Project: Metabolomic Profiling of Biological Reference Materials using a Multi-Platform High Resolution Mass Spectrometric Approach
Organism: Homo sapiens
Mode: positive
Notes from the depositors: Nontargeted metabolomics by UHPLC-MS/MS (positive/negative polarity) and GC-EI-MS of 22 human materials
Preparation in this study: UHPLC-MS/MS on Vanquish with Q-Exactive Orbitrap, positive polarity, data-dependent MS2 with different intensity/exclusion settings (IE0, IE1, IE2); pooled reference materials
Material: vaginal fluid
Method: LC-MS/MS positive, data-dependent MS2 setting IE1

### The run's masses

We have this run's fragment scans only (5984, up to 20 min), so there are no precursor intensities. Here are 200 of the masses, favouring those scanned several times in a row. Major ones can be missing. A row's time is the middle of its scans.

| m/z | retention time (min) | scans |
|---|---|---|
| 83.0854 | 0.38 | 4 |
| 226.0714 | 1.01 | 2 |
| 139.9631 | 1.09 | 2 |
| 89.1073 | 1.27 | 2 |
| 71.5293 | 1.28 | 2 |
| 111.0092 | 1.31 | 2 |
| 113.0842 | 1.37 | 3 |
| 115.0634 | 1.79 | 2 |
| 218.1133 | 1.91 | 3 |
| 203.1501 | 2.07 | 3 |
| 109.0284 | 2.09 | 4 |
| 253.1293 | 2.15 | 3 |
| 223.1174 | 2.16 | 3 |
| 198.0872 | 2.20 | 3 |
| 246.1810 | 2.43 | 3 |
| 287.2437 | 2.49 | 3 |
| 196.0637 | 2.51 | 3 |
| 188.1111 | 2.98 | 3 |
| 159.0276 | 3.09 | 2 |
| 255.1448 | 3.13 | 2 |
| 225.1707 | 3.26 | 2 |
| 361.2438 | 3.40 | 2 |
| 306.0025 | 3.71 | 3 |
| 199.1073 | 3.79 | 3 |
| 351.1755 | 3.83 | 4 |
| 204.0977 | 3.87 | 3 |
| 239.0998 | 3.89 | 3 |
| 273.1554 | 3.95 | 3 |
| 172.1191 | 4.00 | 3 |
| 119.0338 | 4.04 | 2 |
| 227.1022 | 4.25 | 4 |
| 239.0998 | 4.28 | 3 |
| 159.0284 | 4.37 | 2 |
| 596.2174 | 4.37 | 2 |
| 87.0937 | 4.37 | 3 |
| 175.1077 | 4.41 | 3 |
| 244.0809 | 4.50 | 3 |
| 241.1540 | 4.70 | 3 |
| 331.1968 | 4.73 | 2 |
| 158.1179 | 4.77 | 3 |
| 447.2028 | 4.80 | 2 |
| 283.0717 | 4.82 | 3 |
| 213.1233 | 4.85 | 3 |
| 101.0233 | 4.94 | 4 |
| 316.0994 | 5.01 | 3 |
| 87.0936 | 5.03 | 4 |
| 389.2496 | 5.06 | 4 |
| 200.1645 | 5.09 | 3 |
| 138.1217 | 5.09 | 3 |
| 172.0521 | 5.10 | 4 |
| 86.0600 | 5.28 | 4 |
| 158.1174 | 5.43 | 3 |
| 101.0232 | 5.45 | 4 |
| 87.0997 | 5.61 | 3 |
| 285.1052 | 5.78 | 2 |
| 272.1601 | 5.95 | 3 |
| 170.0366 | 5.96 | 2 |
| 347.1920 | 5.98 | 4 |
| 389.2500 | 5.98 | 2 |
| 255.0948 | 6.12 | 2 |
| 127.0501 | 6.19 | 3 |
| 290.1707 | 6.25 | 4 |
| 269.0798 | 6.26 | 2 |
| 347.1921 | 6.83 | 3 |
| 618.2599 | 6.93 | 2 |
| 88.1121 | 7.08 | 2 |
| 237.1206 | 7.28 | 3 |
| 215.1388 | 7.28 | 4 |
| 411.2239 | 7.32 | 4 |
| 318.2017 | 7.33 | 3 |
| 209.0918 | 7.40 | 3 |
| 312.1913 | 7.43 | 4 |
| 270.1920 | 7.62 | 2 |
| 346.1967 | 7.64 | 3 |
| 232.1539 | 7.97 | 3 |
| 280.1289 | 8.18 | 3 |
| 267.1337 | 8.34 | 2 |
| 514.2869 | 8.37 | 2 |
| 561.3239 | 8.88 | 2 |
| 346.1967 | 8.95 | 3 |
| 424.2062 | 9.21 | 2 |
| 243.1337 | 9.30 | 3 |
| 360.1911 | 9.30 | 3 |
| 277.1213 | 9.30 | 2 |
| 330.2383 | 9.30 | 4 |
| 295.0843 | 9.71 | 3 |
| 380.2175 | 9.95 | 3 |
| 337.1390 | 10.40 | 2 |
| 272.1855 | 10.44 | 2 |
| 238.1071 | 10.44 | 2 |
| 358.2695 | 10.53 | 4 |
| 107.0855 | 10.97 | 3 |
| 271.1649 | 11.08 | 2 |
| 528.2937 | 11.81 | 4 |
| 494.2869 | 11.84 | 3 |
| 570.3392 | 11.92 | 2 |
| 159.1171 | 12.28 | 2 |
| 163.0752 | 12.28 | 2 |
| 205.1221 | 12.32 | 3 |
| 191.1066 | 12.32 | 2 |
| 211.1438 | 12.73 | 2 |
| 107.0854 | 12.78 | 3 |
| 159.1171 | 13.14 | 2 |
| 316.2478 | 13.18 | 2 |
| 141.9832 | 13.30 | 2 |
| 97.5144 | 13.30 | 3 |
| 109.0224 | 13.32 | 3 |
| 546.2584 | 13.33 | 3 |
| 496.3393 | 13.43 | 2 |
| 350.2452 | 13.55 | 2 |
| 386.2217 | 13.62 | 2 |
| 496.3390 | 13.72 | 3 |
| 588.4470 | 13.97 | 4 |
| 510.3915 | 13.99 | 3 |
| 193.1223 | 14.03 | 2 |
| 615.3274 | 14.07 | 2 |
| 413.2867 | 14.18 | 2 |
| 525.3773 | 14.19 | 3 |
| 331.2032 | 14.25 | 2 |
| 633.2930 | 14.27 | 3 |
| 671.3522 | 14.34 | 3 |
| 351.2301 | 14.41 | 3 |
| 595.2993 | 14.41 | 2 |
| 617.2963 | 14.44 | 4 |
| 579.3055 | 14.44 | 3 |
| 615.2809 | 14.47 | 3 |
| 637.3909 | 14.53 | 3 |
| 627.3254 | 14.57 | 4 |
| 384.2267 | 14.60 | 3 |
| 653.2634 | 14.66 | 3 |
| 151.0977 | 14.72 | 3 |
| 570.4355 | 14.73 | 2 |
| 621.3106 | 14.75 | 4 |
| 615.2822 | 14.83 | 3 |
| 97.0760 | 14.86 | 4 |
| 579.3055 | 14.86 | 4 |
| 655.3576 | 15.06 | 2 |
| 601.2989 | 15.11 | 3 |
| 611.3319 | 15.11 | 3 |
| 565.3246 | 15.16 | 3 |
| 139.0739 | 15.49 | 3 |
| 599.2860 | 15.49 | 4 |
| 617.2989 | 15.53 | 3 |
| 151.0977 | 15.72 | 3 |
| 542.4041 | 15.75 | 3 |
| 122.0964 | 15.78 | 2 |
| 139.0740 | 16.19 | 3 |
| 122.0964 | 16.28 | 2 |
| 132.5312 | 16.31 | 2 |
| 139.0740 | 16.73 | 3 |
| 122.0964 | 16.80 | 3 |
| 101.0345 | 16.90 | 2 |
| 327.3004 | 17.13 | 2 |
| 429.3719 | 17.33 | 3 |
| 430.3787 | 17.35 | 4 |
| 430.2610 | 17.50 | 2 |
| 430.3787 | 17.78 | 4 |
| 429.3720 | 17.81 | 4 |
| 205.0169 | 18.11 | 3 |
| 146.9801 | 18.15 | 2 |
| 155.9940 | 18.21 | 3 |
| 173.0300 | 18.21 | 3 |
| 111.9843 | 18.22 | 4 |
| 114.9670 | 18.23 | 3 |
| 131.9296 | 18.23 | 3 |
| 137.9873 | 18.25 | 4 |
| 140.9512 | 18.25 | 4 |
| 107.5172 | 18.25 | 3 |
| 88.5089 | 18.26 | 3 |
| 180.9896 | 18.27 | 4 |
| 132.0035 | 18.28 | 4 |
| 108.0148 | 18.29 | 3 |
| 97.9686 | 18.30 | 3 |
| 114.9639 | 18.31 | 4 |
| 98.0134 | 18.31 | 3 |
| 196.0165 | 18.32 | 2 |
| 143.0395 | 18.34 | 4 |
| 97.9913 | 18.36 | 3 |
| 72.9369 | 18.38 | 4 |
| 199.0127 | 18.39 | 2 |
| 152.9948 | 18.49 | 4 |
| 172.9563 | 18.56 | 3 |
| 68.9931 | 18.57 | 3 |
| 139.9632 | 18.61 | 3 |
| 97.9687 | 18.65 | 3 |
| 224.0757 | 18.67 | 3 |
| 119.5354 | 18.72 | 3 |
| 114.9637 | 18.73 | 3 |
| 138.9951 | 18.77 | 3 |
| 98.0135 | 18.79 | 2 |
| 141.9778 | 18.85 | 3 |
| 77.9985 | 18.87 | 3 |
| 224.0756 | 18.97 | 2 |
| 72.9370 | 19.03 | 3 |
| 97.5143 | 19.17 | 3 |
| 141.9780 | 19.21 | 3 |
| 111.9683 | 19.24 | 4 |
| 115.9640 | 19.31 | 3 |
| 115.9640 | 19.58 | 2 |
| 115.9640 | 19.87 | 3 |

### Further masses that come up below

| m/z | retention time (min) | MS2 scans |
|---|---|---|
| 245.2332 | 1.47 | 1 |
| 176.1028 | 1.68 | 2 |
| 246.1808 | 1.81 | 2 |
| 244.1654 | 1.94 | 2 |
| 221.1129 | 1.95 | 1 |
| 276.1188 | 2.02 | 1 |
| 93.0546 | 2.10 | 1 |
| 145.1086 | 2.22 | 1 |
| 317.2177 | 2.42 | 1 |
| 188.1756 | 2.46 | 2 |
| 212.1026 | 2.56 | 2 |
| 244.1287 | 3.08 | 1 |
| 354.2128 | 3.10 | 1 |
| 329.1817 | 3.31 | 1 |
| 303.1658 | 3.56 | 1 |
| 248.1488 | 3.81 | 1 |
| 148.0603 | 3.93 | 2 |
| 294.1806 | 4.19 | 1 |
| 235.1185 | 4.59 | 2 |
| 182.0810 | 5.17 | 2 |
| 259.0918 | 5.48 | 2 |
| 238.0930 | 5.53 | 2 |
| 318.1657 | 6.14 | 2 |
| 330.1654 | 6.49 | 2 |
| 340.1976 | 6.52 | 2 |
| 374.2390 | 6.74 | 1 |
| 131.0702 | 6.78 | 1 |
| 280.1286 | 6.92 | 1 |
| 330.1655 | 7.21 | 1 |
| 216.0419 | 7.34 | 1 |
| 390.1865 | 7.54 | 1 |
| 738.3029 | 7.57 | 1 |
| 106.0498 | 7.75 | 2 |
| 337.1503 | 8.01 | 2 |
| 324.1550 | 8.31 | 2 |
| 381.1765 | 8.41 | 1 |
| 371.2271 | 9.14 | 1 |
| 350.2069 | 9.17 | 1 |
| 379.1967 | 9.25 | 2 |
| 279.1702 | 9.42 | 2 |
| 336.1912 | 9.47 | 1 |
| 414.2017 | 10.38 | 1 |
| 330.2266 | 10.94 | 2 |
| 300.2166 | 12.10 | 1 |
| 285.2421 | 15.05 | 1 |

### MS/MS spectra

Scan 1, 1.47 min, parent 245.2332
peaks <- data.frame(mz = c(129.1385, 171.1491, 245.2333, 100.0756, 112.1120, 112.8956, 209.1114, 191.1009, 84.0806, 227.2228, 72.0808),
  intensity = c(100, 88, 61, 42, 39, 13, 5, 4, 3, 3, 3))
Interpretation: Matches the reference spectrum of N1-acetylspermine. Formula C12H28N4O, ion [M+H]+, structure CC(O)=NCCCNCCCCNCCCN. A positional isomer or stereoisomer could give the same spectrum. Compound class: Carboxylic acids and derivatives.

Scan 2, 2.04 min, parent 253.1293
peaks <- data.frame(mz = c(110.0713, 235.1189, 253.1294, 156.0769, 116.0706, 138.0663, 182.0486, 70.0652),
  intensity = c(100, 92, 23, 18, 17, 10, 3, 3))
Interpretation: Neutral losses: H2O to 235.1189. Tentatively Histidylproline, NC(Cc1c[nH]cn1)C(=O)N1CCCC1C(=O)O or a related isomer (C11H16N4O3, [M+H]+). Confidence 0.54. Likely class: Carboxylic acids and derivatives.

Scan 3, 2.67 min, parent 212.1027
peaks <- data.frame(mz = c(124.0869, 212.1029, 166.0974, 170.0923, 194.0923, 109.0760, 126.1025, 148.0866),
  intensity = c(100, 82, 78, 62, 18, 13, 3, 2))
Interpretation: Peaks explained: 166.0974 C8H12N3O+, 124.0869 C6H10N3+. Tentative: N-Acetyl-3-methylhistidine (C9H13N3O3, [M+H]+), O=C(C)NC(Cc1cncn1C)C(=O)O, or a close isomer. (Carboxylic acids and derivatives)

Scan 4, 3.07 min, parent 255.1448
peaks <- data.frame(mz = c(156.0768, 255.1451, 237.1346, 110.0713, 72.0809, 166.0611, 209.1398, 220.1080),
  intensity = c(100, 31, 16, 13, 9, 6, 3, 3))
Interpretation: Neutral losses: H2O to 237.1346. Tentatively valylhistidine, CC(C)C(N)C(=O)NC(Cc1cnc[nH]1)C(=O)O or a related isomer (C11H18N4O3, [M+H]+). Confidence 0.53. Likely class: Carboxylic acids and derivatives.
Possible structures for C11H18N4O3 [M+H]+ (probability):
  39% valylhistidine, CC(C)C(N)C(=O)NC(Cc1cnc[nH]1)C(=O)O
  61% other

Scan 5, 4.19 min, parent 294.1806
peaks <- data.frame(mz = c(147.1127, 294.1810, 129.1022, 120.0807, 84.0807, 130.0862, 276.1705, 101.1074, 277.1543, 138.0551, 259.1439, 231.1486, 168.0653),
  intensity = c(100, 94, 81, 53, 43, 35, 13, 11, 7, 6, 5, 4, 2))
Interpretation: Neutral losses: H2O to 276.1705. Tentatively phenylalanyllysine, NCCCCC(NC(=O)C(N)Cc1ccccc1)C(=O)O or a related isomer (C15H23N3O3, [M+H]+). Confidence 0.53. Likely class: Carboxylic acids and derivatives.
Possible structures for C15H23N3O3 [M+H]+ (probability):
  43% phenylalanyllysine, NCCCCC(NC(=O)C(N)Cc1ccccc1)C(=O)O
  57% other

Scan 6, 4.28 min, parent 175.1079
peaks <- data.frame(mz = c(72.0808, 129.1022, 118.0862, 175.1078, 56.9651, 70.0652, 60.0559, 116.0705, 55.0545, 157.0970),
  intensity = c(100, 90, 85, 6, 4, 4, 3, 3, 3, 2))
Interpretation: Neutral formula C7H14N2O3 ([M+H]+); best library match Gly-Val, SMILES CC(C)C(N=C(O)CN)C(=O)O. Could also be CC(CC(N)=O)NC(C)C(=O)O. Belongs to Organic acids and derivatives / Carboxylic acids and derivatives.

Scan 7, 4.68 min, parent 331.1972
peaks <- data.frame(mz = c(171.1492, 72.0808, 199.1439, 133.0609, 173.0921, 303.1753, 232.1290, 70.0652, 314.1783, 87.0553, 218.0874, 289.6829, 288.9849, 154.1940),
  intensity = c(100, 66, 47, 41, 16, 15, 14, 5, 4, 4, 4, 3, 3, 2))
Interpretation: Tentatively Val-Val-Asn, CC(C)C(N)C(=O)NC(C(=O)NC(CC(N)=O)C(=O)O)C(C)C or a related isomer (C14H26N4O5, [M+H]+). Confidence 0.50. Likely class: Polypeptides.
Possible structures for C14H26N4O5 [M+H]+ (probability):
  35% Val-Val-Asn, CC(C)C(N)C(=O)NC(C(=O)NC(CC(N)=O)C(=O)O)C(C)C
  65% other

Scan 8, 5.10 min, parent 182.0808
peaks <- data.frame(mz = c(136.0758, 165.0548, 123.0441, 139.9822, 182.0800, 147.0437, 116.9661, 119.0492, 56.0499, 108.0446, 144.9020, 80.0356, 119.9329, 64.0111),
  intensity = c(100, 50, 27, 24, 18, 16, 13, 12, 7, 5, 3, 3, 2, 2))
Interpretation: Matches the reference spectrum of Tyrosine. Formula C9H11NO3, ion [M+H]+, structure NC(Cc1ccc(O)cc1)C(=O)O. Belongs to Carboxylic acids and derivatives.

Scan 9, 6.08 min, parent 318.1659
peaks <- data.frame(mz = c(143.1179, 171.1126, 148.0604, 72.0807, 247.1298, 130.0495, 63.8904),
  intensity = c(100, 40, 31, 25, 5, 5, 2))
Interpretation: Tentatively Ala-Val-Glu, CC(N)C(=O)NC(C(=O)NC(CCC(=O)O)C(=O)O)C(C)C or a related isomer (C13H23N3O6, [M+H]+). Confidence 0.52.
Possible structures for C13H23N3O6 [M+H]+ (probability):
  47% Ala-Val-Glu, CC(N)C(=O)NC(C(=O)NC(CCC(=O)O)C(=O)O)C(C)C
  53% other

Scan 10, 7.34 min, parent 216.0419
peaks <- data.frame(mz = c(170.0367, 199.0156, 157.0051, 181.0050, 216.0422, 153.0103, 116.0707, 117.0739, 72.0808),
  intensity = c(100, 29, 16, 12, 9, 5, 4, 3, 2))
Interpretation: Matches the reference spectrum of 3-Chlorotyrosine. Formula C9H10ClNO3, ion [M+H]+, structure NC(Cc1ccc(O)c(Cl)c1)C(=O)O. No standard was run, so an isomer is possible. (Organic acids and derivatives / Carboxylic acids and derivatives)

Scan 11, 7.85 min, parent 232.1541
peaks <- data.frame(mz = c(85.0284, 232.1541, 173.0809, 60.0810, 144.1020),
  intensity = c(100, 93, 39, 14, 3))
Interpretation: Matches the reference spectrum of CAR 4:0: C11H22NO4, ion [M]+. The spectrum gives chain length, not branching or attachment site. Belongs to acylcarnitine.

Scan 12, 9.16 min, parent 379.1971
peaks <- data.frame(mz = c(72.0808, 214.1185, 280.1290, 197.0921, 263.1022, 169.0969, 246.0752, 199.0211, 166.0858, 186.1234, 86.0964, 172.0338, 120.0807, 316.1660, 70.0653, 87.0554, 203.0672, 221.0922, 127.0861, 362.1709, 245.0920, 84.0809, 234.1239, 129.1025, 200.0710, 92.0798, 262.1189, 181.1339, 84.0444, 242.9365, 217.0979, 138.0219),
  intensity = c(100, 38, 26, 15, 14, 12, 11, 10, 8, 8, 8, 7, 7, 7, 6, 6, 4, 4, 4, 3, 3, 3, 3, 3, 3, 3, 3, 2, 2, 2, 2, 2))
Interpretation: [M+H]+ of C18H26N4O5; probably Val-Asn-Phe, CC(C)C(N)C(=O)NC(CC(N)=O)C(=O)NC(Cc1ccccc1)C(=O)O or a near isomer. Confidence 0.75. Likely class: Polypeptides.

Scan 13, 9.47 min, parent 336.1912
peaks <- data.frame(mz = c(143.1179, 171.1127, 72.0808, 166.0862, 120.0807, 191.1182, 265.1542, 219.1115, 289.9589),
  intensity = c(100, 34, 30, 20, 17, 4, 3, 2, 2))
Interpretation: Tentatively Ala-Val-Phe, CC(N)C(=O)NC(C(=O)NC(Cc1ccccc1)C(=O)O)C(C)C or a related isomer (C17H25N3O4, [M+H]+). Confidence 0.53. Likely class: Polypeptides.
Possible structures for C17H25N3O4 [M+H]+ (probability):
  25% Ala-Val-Phe, CC(N)C(=O)NC(C(=O)NC(Cc1ccccc1)C(=O)O)C(C)C
  7% Val-Ala-Phe, CC(NC(=O)C(N)C(C)C)C(=O)NC(Cc1ccccc1)C(=O)O
  68% other

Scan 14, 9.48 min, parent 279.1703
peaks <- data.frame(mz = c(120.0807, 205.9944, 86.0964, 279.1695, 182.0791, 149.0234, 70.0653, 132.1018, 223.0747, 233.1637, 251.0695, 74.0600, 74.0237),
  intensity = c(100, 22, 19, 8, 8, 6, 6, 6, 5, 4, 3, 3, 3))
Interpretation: Marker ions: 120.0807 phenylalanine immonium, 86.0964 leucine/isoleucine immonium. [M+H]+ of C15H22N2O3. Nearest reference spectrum H-Phe-Leu-OH, CC(C)CC(NC(=O)C(N)Cc1ccccc1)C(=O)O; the fit is partial, so an isomer is as likely. The spectrum does not separate it from Phenylalanylisoleucine (CCC(C)C(NC(=O)C(N)Cc1ccccc1)C(=O)O).

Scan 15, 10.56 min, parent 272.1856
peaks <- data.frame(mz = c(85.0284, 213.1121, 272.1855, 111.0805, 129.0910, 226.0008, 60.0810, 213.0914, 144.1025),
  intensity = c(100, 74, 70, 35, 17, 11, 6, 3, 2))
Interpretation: Lipid: CAR 7:1 (C14H25NO4, [M+H]+). The chain is known only by its carbons and double bonds.

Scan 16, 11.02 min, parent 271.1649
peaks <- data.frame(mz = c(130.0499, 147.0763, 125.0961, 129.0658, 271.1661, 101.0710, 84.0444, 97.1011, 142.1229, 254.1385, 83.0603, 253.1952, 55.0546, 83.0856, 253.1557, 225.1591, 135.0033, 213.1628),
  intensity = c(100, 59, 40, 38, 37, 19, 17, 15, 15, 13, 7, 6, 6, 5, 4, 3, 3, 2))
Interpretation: FA 8:1 amide of glutamine, C13H22N2O4, [M+H]+ (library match). Double-bond position and branching are not determined.

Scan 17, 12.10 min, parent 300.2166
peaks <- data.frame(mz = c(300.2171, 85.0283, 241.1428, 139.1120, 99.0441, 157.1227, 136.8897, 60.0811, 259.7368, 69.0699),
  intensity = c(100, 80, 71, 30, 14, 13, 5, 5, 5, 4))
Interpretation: Assigned product ions: 241.1428 C13H21O4+, 85.0283 C4H5O2+. Lipid: CAR 9:1 (C16H29NO4, [M+H]+).

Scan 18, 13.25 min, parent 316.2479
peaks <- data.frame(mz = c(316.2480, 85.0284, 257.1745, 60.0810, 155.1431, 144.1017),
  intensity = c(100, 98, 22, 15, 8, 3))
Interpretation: Peaks explained: 257.1745 C14H25O4+, 155.1431 C10H19O+, 85.0284 C4H5O2+, 60.0810 C3H10N+. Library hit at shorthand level: CAR 10:0 | C17H33NO4 | [M+H]+. Class: acylcarnitine.

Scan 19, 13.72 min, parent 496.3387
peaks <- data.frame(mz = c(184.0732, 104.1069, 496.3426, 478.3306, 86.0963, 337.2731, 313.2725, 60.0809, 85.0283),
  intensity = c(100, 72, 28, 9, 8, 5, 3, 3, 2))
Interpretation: Level 3: LPC 16:0 | C24H50NO7P | [M+H]+.

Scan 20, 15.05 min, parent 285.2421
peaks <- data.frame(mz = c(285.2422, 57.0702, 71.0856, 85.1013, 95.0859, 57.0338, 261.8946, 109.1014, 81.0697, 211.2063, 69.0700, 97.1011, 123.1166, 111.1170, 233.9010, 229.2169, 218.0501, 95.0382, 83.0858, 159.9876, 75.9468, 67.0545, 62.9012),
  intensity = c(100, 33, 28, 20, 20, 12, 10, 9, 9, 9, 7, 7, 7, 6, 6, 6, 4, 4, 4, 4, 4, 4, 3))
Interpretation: Peaks explained: 71.0856 C5H11+, 57.0702 C4H9+. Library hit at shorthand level: MG 14:0 | C17H34O4 | [M+H-H2O]+. The spectrum gives chain length, not branching or attachment site.

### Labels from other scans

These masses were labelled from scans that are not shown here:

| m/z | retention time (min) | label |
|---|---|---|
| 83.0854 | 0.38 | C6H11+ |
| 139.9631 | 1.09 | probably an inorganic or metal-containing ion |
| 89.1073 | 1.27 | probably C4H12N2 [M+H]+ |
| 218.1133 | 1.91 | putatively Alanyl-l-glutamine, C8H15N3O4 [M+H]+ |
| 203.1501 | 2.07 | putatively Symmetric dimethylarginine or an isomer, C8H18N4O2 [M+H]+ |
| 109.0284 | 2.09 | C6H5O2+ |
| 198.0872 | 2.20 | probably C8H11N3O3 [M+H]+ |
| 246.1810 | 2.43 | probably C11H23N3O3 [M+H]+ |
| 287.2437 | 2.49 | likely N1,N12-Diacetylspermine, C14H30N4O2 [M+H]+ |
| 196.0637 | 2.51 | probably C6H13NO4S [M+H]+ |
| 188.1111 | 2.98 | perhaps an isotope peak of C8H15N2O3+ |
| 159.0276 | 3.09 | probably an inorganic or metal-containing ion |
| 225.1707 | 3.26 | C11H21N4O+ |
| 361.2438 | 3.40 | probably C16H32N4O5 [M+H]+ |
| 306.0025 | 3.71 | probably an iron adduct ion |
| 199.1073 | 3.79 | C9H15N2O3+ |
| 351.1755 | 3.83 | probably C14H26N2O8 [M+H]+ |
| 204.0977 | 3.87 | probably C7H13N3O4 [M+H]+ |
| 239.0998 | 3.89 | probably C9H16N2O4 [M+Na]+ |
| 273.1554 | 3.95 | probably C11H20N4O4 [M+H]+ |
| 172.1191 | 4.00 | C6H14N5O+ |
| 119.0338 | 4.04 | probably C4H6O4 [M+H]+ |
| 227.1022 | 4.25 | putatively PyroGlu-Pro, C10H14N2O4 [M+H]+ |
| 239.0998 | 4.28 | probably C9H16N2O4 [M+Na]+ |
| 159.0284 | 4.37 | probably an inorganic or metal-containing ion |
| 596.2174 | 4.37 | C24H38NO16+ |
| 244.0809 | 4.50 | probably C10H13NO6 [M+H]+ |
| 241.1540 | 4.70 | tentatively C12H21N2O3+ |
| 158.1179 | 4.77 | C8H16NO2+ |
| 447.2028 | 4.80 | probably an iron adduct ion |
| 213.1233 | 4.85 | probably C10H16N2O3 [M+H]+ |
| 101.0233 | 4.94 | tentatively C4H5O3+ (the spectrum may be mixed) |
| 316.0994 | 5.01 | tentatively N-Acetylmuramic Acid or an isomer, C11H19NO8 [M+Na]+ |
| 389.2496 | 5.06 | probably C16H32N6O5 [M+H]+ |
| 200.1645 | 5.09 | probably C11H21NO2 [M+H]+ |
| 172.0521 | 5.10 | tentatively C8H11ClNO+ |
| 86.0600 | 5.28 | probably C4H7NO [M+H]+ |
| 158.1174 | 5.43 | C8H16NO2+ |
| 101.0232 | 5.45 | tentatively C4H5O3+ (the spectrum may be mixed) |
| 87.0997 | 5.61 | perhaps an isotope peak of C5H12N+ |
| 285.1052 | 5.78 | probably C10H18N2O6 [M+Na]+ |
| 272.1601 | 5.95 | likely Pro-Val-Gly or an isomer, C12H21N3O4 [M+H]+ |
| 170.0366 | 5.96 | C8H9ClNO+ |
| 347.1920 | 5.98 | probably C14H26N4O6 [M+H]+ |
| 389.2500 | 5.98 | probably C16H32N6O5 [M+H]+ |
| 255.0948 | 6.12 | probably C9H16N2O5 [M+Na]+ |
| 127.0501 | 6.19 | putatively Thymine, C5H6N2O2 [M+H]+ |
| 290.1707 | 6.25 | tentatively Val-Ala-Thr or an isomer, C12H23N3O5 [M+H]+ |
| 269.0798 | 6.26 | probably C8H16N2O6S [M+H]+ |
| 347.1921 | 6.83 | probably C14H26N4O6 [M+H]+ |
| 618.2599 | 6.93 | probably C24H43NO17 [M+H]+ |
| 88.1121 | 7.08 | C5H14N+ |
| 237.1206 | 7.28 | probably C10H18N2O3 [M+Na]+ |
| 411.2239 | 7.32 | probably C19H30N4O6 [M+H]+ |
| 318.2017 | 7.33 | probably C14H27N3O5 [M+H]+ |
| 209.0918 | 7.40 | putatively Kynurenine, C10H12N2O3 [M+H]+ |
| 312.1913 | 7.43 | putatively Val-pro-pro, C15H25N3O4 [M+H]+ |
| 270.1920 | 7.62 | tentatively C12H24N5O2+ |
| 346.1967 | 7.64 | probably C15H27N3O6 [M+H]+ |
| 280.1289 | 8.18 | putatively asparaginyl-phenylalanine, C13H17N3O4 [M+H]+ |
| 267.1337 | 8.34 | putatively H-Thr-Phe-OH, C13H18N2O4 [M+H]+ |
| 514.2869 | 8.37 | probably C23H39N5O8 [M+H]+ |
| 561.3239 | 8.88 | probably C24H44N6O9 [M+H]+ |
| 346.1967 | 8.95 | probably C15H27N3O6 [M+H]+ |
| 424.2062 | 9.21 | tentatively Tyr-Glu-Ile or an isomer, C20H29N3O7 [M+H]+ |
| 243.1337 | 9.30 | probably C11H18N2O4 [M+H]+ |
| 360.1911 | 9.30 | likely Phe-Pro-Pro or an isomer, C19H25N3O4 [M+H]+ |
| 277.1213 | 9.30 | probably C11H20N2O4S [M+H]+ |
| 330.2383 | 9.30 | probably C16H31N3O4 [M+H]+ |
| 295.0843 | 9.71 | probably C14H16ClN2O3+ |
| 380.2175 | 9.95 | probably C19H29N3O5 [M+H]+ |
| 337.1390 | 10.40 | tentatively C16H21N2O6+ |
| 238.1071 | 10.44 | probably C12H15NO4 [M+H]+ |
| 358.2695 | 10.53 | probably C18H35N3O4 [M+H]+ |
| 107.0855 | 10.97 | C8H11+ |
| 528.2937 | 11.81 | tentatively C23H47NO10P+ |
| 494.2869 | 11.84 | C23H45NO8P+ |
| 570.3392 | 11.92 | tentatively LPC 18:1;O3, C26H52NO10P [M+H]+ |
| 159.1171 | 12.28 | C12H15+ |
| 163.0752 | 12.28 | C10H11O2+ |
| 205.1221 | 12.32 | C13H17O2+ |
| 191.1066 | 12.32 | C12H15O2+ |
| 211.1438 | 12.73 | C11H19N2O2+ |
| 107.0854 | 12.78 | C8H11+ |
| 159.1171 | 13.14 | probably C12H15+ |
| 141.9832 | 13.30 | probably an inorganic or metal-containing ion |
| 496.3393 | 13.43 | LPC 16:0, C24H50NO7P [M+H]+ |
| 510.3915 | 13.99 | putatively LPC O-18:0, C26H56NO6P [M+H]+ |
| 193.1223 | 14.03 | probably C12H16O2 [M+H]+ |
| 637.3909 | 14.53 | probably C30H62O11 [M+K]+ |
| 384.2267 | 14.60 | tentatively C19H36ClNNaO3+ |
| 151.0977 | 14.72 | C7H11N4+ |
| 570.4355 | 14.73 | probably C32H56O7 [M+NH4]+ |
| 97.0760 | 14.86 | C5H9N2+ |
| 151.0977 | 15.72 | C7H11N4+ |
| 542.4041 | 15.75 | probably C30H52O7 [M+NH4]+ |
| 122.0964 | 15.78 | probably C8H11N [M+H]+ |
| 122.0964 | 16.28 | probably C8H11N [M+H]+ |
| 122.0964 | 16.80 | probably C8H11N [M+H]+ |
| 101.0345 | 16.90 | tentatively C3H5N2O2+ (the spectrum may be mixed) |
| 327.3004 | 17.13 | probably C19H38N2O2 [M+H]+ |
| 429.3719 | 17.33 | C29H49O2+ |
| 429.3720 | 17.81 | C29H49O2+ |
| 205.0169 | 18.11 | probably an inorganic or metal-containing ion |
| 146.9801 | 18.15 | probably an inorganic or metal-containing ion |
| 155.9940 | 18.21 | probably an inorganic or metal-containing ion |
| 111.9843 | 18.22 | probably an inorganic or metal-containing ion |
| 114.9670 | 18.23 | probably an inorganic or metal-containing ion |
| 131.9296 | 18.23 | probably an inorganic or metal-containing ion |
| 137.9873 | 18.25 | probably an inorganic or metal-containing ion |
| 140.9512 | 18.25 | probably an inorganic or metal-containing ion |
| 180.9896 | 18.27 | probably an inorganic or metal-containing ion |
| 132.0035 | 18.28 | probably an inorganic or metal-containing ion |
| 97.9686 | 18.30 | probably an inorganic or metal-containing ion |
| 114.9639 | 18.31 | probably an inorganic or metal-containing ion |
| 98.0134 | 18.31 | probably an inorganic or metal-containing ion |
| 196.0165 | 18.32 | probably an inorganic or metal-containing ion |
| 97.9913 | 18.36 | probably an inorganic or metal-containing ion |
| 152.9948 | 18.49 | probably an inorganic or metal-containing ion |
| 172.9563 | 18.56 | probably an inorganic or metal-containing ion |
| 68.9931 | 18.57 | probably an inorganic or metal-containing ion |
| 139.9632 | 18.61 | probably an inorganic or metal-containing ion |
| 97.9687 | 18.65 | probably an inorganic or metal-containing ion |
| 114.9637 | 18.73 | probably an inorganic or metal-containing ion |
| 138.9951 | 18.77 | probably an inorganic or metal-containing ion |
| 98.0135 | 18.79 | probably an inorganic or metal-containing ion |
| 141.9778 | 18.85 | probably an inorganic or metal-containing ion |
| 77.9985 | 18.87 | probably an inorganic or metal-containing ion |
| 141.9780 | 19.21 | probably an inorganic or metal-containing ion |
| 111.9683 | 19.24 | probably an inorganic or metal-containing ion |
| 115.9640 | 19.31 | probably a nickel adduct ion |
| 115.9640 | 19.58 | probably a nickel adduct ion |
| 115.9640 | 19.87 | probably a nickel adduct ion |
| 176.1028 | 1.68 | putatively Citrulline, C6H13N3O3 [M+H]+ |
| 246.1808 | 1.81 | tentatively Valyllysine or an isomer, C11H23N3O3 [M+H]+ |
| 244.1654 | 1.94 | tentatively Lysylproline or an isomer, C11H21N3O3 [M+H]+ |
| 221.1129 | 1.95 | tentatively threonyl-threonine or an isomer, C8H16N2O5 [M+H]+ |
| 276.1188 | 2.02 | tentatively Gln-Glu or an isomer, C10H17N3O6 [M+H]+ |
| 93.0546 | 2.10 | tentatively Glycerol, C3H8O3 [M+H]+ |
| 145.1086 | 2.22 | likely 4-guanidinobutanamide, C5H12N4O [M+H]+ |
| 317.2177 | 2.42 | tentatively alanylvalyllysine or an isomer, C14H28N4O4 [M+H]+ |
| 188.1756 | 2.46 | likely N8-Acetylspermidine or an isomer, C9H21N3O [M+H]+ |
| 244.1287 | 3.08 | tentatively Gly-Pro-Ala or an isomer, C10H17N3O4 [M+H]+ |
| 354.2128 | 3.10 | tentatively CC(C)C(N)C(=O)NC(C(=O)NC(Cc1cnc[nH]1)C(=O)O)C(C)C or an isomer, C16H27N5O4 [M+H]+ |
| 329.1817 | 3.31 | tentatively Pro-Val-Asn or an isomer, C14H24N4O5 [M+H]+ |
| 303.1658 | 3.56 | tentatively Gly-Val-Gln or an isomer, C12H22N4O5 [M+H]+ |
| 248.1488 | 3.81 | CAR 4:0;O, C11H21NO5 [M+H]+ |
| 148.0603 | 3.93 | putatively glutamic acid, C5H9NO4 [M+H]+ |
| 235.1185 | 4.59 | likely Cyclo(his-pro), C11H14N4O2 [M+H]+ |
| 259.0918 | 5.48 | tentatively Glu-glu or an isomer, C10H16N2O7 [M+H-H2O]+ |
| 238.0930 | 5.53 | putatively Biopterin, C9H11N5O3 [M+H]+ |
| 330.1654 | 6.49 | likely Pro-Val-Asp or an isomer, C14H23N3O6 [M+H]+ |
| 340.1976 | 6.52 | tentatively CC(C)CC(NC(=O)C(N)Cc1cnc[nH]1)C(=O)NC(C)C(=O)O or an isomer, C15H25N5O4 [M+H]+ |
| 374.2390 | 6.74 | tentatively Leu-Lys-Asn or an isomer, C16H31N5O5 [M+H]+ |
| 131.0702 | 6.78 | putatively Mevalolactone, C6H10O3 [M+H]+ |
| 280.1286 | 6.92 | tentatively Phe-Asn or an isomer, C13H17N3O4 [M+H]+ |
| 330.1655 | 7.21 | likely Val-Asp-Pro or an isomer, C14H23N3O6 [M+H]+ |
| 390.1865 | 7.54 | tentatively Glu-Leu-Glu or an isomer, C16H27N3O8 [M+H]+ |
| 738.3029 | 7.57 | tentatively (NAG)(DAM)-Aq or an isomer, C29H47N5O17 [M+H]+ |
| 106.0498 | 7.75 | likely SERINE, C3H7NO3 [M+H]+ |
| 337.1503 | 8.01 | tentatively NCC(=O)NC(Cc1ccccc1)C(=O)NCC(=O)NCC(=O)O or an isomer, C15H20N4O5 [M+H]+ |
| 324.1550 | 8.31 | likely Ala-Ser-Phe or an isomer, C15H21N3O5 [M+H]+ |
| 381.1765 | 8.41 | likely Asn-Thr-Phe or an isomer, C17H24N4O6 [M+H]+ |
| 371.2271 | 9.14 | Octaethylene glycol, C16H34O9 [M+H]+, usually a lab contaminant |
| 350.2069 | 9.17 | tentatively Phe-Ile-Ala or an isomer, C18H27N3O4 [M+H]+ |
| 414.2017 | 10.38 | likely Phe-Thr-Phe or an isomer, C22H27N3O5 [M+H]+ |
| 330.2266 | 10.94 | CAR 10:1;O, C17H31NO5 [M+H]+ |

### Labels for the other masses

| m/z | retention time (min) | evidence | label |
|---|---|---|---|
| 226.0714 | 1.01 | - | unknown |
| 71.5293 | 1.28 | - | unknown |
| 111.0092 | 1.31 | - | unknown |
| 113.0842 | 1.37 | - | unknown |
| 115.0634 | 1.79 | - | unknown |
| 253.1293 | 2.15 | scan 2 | tentatively Histidylproline or an isomer, C11H16N4O3 [M+H]+ |
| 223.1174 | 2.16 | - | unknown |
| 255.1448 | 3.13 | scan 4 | tentatively valylhistidine or an isomer, C11H18N4O3 [M+H]+ |
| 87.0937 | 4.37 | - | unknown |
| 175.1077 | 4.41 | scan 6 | putatively Gly-Val or an isomer, C7H14N2O3 [M+H]+ |
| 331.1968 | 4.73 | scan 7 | tentatively Val-Val-Asn or an isomer, C14H26N4O5 [M+H]+ |
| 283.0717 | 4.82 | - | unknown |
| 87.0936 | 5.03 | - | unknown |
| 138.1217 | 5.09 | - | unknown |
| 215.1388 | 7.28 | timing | probably [M+H]+ of the molecule that gives 237.1206 (C10H18N2O3) |
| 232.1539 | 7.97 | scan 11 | putatively CAR 4:0, C11H22NO4 [M]+ |
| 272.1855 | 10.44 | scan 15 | CAR 7:1, C14H25NO4 [M+H]+ |
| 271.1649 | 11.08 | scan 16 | putatively FA 8:1 amide of glutamine, C13H22N2O4 [M+H]+ |
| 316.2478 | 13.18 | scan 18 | putatively CAR 10:0, C17H33NO4 [M+H]+ |
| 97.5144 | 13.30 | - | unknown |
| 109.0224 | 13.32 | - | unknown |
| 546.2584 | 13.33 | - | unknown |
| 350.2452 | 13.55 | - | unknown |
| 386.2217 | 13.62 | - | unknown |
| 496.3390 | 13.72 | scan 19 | LPC 16:0, C24H50NO7P [M+H]+ |
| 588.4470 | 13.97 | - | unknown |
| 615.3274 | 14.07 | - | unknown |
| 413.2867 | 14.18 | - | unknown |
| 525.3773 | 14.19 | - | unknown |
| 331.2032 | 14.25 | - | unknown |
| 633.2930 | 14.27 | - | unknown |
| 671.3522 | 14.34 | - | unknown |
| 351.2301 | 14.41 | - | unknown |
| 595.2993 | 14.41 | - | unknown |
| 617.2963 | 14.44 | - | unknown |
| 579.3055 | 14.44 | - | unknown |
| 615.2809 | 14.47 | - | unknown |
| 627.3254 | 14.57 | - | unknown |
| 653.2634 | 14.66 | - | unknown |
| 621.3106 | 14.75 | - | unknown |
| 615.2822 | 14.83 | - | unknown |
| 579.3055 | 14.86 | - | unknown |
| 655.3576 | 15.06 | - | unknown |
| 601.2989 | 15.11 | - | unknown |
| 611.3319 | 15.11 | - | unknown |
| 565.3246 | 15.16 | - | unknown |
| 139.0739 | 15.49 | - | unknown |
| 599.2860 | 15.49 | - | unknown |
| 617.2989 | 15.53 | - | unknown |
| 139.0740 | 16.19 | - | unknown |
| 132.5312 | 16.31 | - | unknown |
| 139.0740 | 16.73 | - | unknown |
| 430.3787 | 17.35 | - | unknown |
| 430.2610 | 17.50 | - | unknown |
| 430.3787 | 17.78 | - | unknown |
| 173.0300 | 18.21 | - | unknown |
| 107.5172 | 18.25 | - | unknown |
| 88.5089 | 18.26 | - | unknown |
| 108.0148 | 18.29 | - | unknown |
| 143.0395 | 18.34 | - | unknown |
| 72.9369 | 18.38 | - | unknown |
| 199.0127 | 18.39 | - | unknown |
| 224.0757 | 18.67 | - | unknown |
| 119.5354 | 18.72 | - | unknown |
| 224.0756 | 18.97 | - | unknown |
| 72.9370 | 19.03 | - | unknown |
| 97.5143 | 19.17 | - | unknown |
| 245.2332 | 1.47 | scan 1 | putatively N1-acetylspermine, C12H28N4O [M+H]+ |
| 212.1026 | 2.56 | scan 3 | tentatively N-Acetyl-3-methylhistidine or an isomer, C9H13N3O3 [M+H]+ |
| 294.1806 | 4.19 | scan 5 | tentatively phenylalanyllysine or an isomer, C15H23N3O3 [M+H]+ |
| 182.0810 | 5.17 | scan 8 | putatively Tyrosine, C9H11NO3 [M+H]+ |
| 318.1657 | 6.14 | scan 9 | tentatively Ala-Val-Glu or an isomer, C13H23N3O6 [M+H]+ |
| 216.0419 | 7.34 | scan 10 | putatively 3-Chlorotyrosine, C9H10ClNO3 [M+H]+ |
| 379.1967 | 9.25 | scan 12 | likely Val-Asn-Phe or an isomer, C18H26N4O5 [M+H]+ |
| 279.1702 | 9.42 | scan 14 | tentatively H-Phe-Leu-OH or an isomer, C15H22N2O3 [M+H]+ |
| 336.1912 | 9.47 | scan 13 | tentatively Ala-Val-Phe or an isomer, C17H25N3O4 [M+H]+ |
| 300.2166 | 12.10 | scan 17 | CAR 9:1, C16H29NO4 [M+H]+ |
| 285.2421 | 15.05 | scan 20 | putatively MG 14:0, C17H34O4 [M+H-H2O]+ |

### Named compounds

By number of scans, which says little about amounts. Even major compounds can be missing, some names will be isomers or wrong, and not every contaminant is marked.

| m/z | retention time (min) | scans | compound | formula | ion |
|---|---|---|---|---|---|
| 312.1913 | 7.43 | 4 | putatively Val-pro-pro | C15H25N3O4 | [M+H]+ |
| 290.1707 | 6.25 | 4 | tentatively Val-Ala-Thr or an isomer | C12H23N3O5 | [M+H]+ |
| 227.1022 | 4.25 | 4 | putatively PyroGlu-Pro | C10H14N2O4 | [M+H]+ |
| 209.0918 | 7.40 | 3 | putatively Kynurenine | C10H12N2O3 | [M+H]+ |
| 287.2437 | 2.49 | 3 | likely N1,N12-Diacetylspermine | C14H30N4O2 | [M+H]+ |
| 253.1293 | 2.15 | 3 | tentatively Histidylproline or an isomer | C11H16N4O3 | [M+H]+ |
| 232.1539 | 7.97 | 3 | putatively CAR 4:0 | C11H22NO4 | [M]+ |
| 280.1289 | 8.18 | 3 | putatively asparaginyl-phenylalanine | C13H17N3O4 | [M+H]+ |
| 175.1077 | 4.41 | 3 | putatively Gly-Val or an isomer | C7H14N2O3 | [M+H]+ |
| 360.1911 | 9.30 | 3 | likely Phe-Pro-Pro or an isomer | C19H25N3O4 | [M+H]+ |
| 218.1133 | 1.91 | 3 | putatively Alanyl-l-glutamine | C8H15N3O4 | [M+H]+ |
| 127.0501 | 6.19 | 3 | putatively Thymine | C5H6N2O2 | [M+H]+ |
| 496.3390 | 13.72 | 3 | LPC 16:0 | C24H50NO7P | [M+H]+ |
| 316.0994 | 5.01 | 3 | tentatively N-Acetylmuramic Acid or an isomer | C11H19NO8 | [M+Na]+ |
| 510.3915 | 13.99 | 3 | putatively LPC O-18:0 | C26H56NO6P | [M+H]+ |
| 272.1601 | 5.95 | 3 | likely Pro-Val-Gly or an isomer | C12H21N3O4 | [M+H]+ |
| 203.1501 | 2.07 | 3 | putatively Symmetric dimethylarginine or an isomer | C8H18N4O2 | [M+H]+ |
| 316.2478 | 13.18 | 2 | putatively CAR 10:0 | C17H33NO4 | [M+H]+ |
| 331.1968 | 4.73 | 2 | tentatively Val-Val-Asn or an isomer | C14H26N4O5 | [M+H]+ |
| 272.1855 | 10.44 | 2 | CAR 7:1 | C14H25NO4 | [M+H]+ |
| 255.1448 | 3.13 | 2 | tentatively valylhistidine or an isomer | C11H18N4O3 | [M+H]+ |
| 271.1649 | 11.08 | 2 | putatively FA 8:1 amide of glutamine | C13H22N2O4 | [M+H]+ |
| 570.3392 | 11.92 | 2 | tentatively LPC 18:1;O3 | C26H52NO10P | [M+H]+ |
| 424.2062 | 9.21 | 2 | tentatively Tyr-Glu-Ile or an isomer | C20H29N3O7 | [M+H]+ |
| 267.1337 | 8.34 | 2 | putatively H-Thr-Phe-OH | C13H18N2O4 | [M+H]+ |
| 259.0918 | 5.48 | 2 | tentatively Glu-glu or an isomer | C10H16N2O7 | [M+H-H2O]+ |
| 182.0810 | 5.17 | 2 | putatively Tyrosine | C9H11NO3 | [M+H]+ |
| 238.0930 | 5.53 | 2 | putatively Biopterin | C9H11N5O3 | [M+H]+ |
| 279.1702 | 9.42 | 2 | tentatively H-Phe-Leu-OH or an isomer | C15H22N2O3 | [M+H]+ |
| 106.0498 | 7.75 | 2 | likely SERINE | C3H7NO3 | [M+H]+ |
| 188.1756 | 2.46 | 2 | likely N8-Acetylspermidine or an isomer | C9H21N3O | [M+H]+ |
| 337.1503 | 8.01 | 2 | tentatively NCC(=O)NC(Cc1ccccc1)C(=O)NCC(=O)NCC(=O)O or an isomer | C15H20N4O5 | [M+H]+ |
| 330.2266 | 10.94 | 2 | CAR 10:1;O | C17H31NO5 | [M+H]+ |
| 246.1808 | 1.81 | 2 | tentatively Valyllysine or an isomer | C11H23N3O3 | [M+H]+ |
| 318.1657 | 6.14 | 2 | tentatively Ala-Val-Glu or an isomer | C13H23N3O6 | [M+H]+ |
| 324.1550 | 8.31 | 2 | likely Ala-Ser-Phe or an isomer | C15H21N3O5 | [M+H]+ |
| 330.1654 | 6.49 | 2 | likely Pro-Val-Asp or an isomer | C14H23N3O6 | [M+H]+ |
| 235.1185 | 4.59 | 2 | likely Cyclo(his-pro) | C11H14N4O2 | [M+H]+ |
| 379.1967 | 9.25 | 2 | likely Val-Asn-Phe or an isomer | C18H26N4O5 | [M+H]+ |
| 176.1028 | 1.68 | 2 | putatively Citrulline | C6H13N3O3 | [M+H]+ |
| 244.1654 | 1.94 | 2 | tentatively Lysylproline or an isomer | C11H21N3O3 | [M+H]+ |
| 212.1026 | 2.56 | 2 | tentatively N-Acetyl-3-methylhistidine or an isomer | C9H13N3O3 | [M+H]+ |
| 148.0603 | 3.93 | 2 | putatively glutamic acid | C5H9NO4 | [M+H]+ |
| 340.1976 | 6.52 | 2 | tentatively CC(C)CC(NC(=O)C(N)Cc1cnc[nH]1)C(=O)NC(C)C(=O)O or an isomer | C15H25N5O4 | [M+H]+ |
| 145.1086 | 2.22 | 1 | likely 4-guanidinobutanamide | C5H12N4O | [M+H]+ |
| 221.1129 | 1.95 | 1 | tentatively threonyl-threonine or an isomer | C8H16N2O5 | [M+H]+ |
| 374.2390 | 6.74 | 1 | tentatively Leu-Lys-Asn or an isomer | C16H31N5O5 | [M+H]+ |
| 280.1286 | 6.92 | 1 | tentatively Phe-Asn or an isomer | C13H17N3O4 | [M+H]+ |
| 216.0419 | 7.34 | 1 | putatively 3-Chlorotyrosine | C9H10ClNO3 | [M+H]+ |
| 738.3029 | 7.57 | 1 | tentatively (NAG)(DAM)-Aq or an isomer | C29H47N5O17 | [M+H]+ |
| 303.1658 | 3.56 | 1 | tentatively Gly-Val-Gln or an isomer | C12H22N4O5 | [M+H]+ |
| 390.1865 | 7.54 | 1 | tentatively Glu-Leu-Glu or an isomer | C16H27N3O8 | [M+H]+ |
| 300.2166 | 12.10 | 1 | CAR 9:1 | C16H29NO4 | [M+H]+ |
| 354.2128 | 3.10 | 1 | tentatively CC(C)C(N)C(=O)NC(C(=O)NC(Cc1cnc[nH]1)C(=O)O)C(C)C or an isomer | C16H27N5O4 | [M+H]+ |
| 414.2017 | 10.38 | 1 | likely Phe-Thr-Phe or an isomer | C22H27N3O5 | [M+H]+ |
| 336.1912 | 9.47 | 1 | tentatively Ala-Val-Phe or an isomer | C17H25N3O4 | [M+H]+ |
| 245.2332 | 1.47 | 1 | putatively N1-acetylspermine | C12H28N4O | [M+H]+ |
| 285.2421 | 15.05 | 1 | putatively MG 14:0 | C17H34O4 | [M+H-H2O]+ |
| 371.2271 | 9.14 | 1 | Octaethylene glycol, usually a lab contaminant | C16H34O9 | [M+H]+ |
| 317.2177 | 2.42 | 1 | tentatively alanylvalyllysine or an isomer | C14H28N4O4 | [M+H]+ |
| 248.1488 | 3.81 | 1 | CAR 4:0;O | C11H21NO5 | [M+H]+ |
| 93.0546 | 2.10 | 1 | tentatively Glycerol | C3H8O3 | [M+H]+ |
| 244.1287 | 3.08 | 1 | tentatively Gly-Pro-Ala or an isomer | C10H17N3O4 | [M+H]+ |
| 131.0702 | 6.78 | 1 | putatively Mevalolactone | C6H10O3 | [M+H]+ |
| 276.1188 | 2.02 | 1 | tentatively Gln-Glu or an isomer | C10H17N3O6 | [M+H]+ |
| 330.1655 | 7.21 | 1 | likely Val-Asp-Pro or an isomer | C14H23N3O6 | [M+H]+ |
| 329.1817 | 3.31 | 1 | tentatively Pro-Val-Asn or an isomer | C14H24N4O5 | [M+H]+ |
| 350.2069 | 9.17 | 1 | tentatively Phe-Ile-Ala or an isomer | C18H27N3O4 | [M+H]+ |
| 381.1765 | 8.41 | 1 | likely Asn-Thr-Phe or an isomer | C17H24N4O6 | [M+H]+ |
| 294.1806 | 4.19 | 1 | tentatively phenylalanyllysine or an isomer | C15H23N3O3 | [M+H]+ |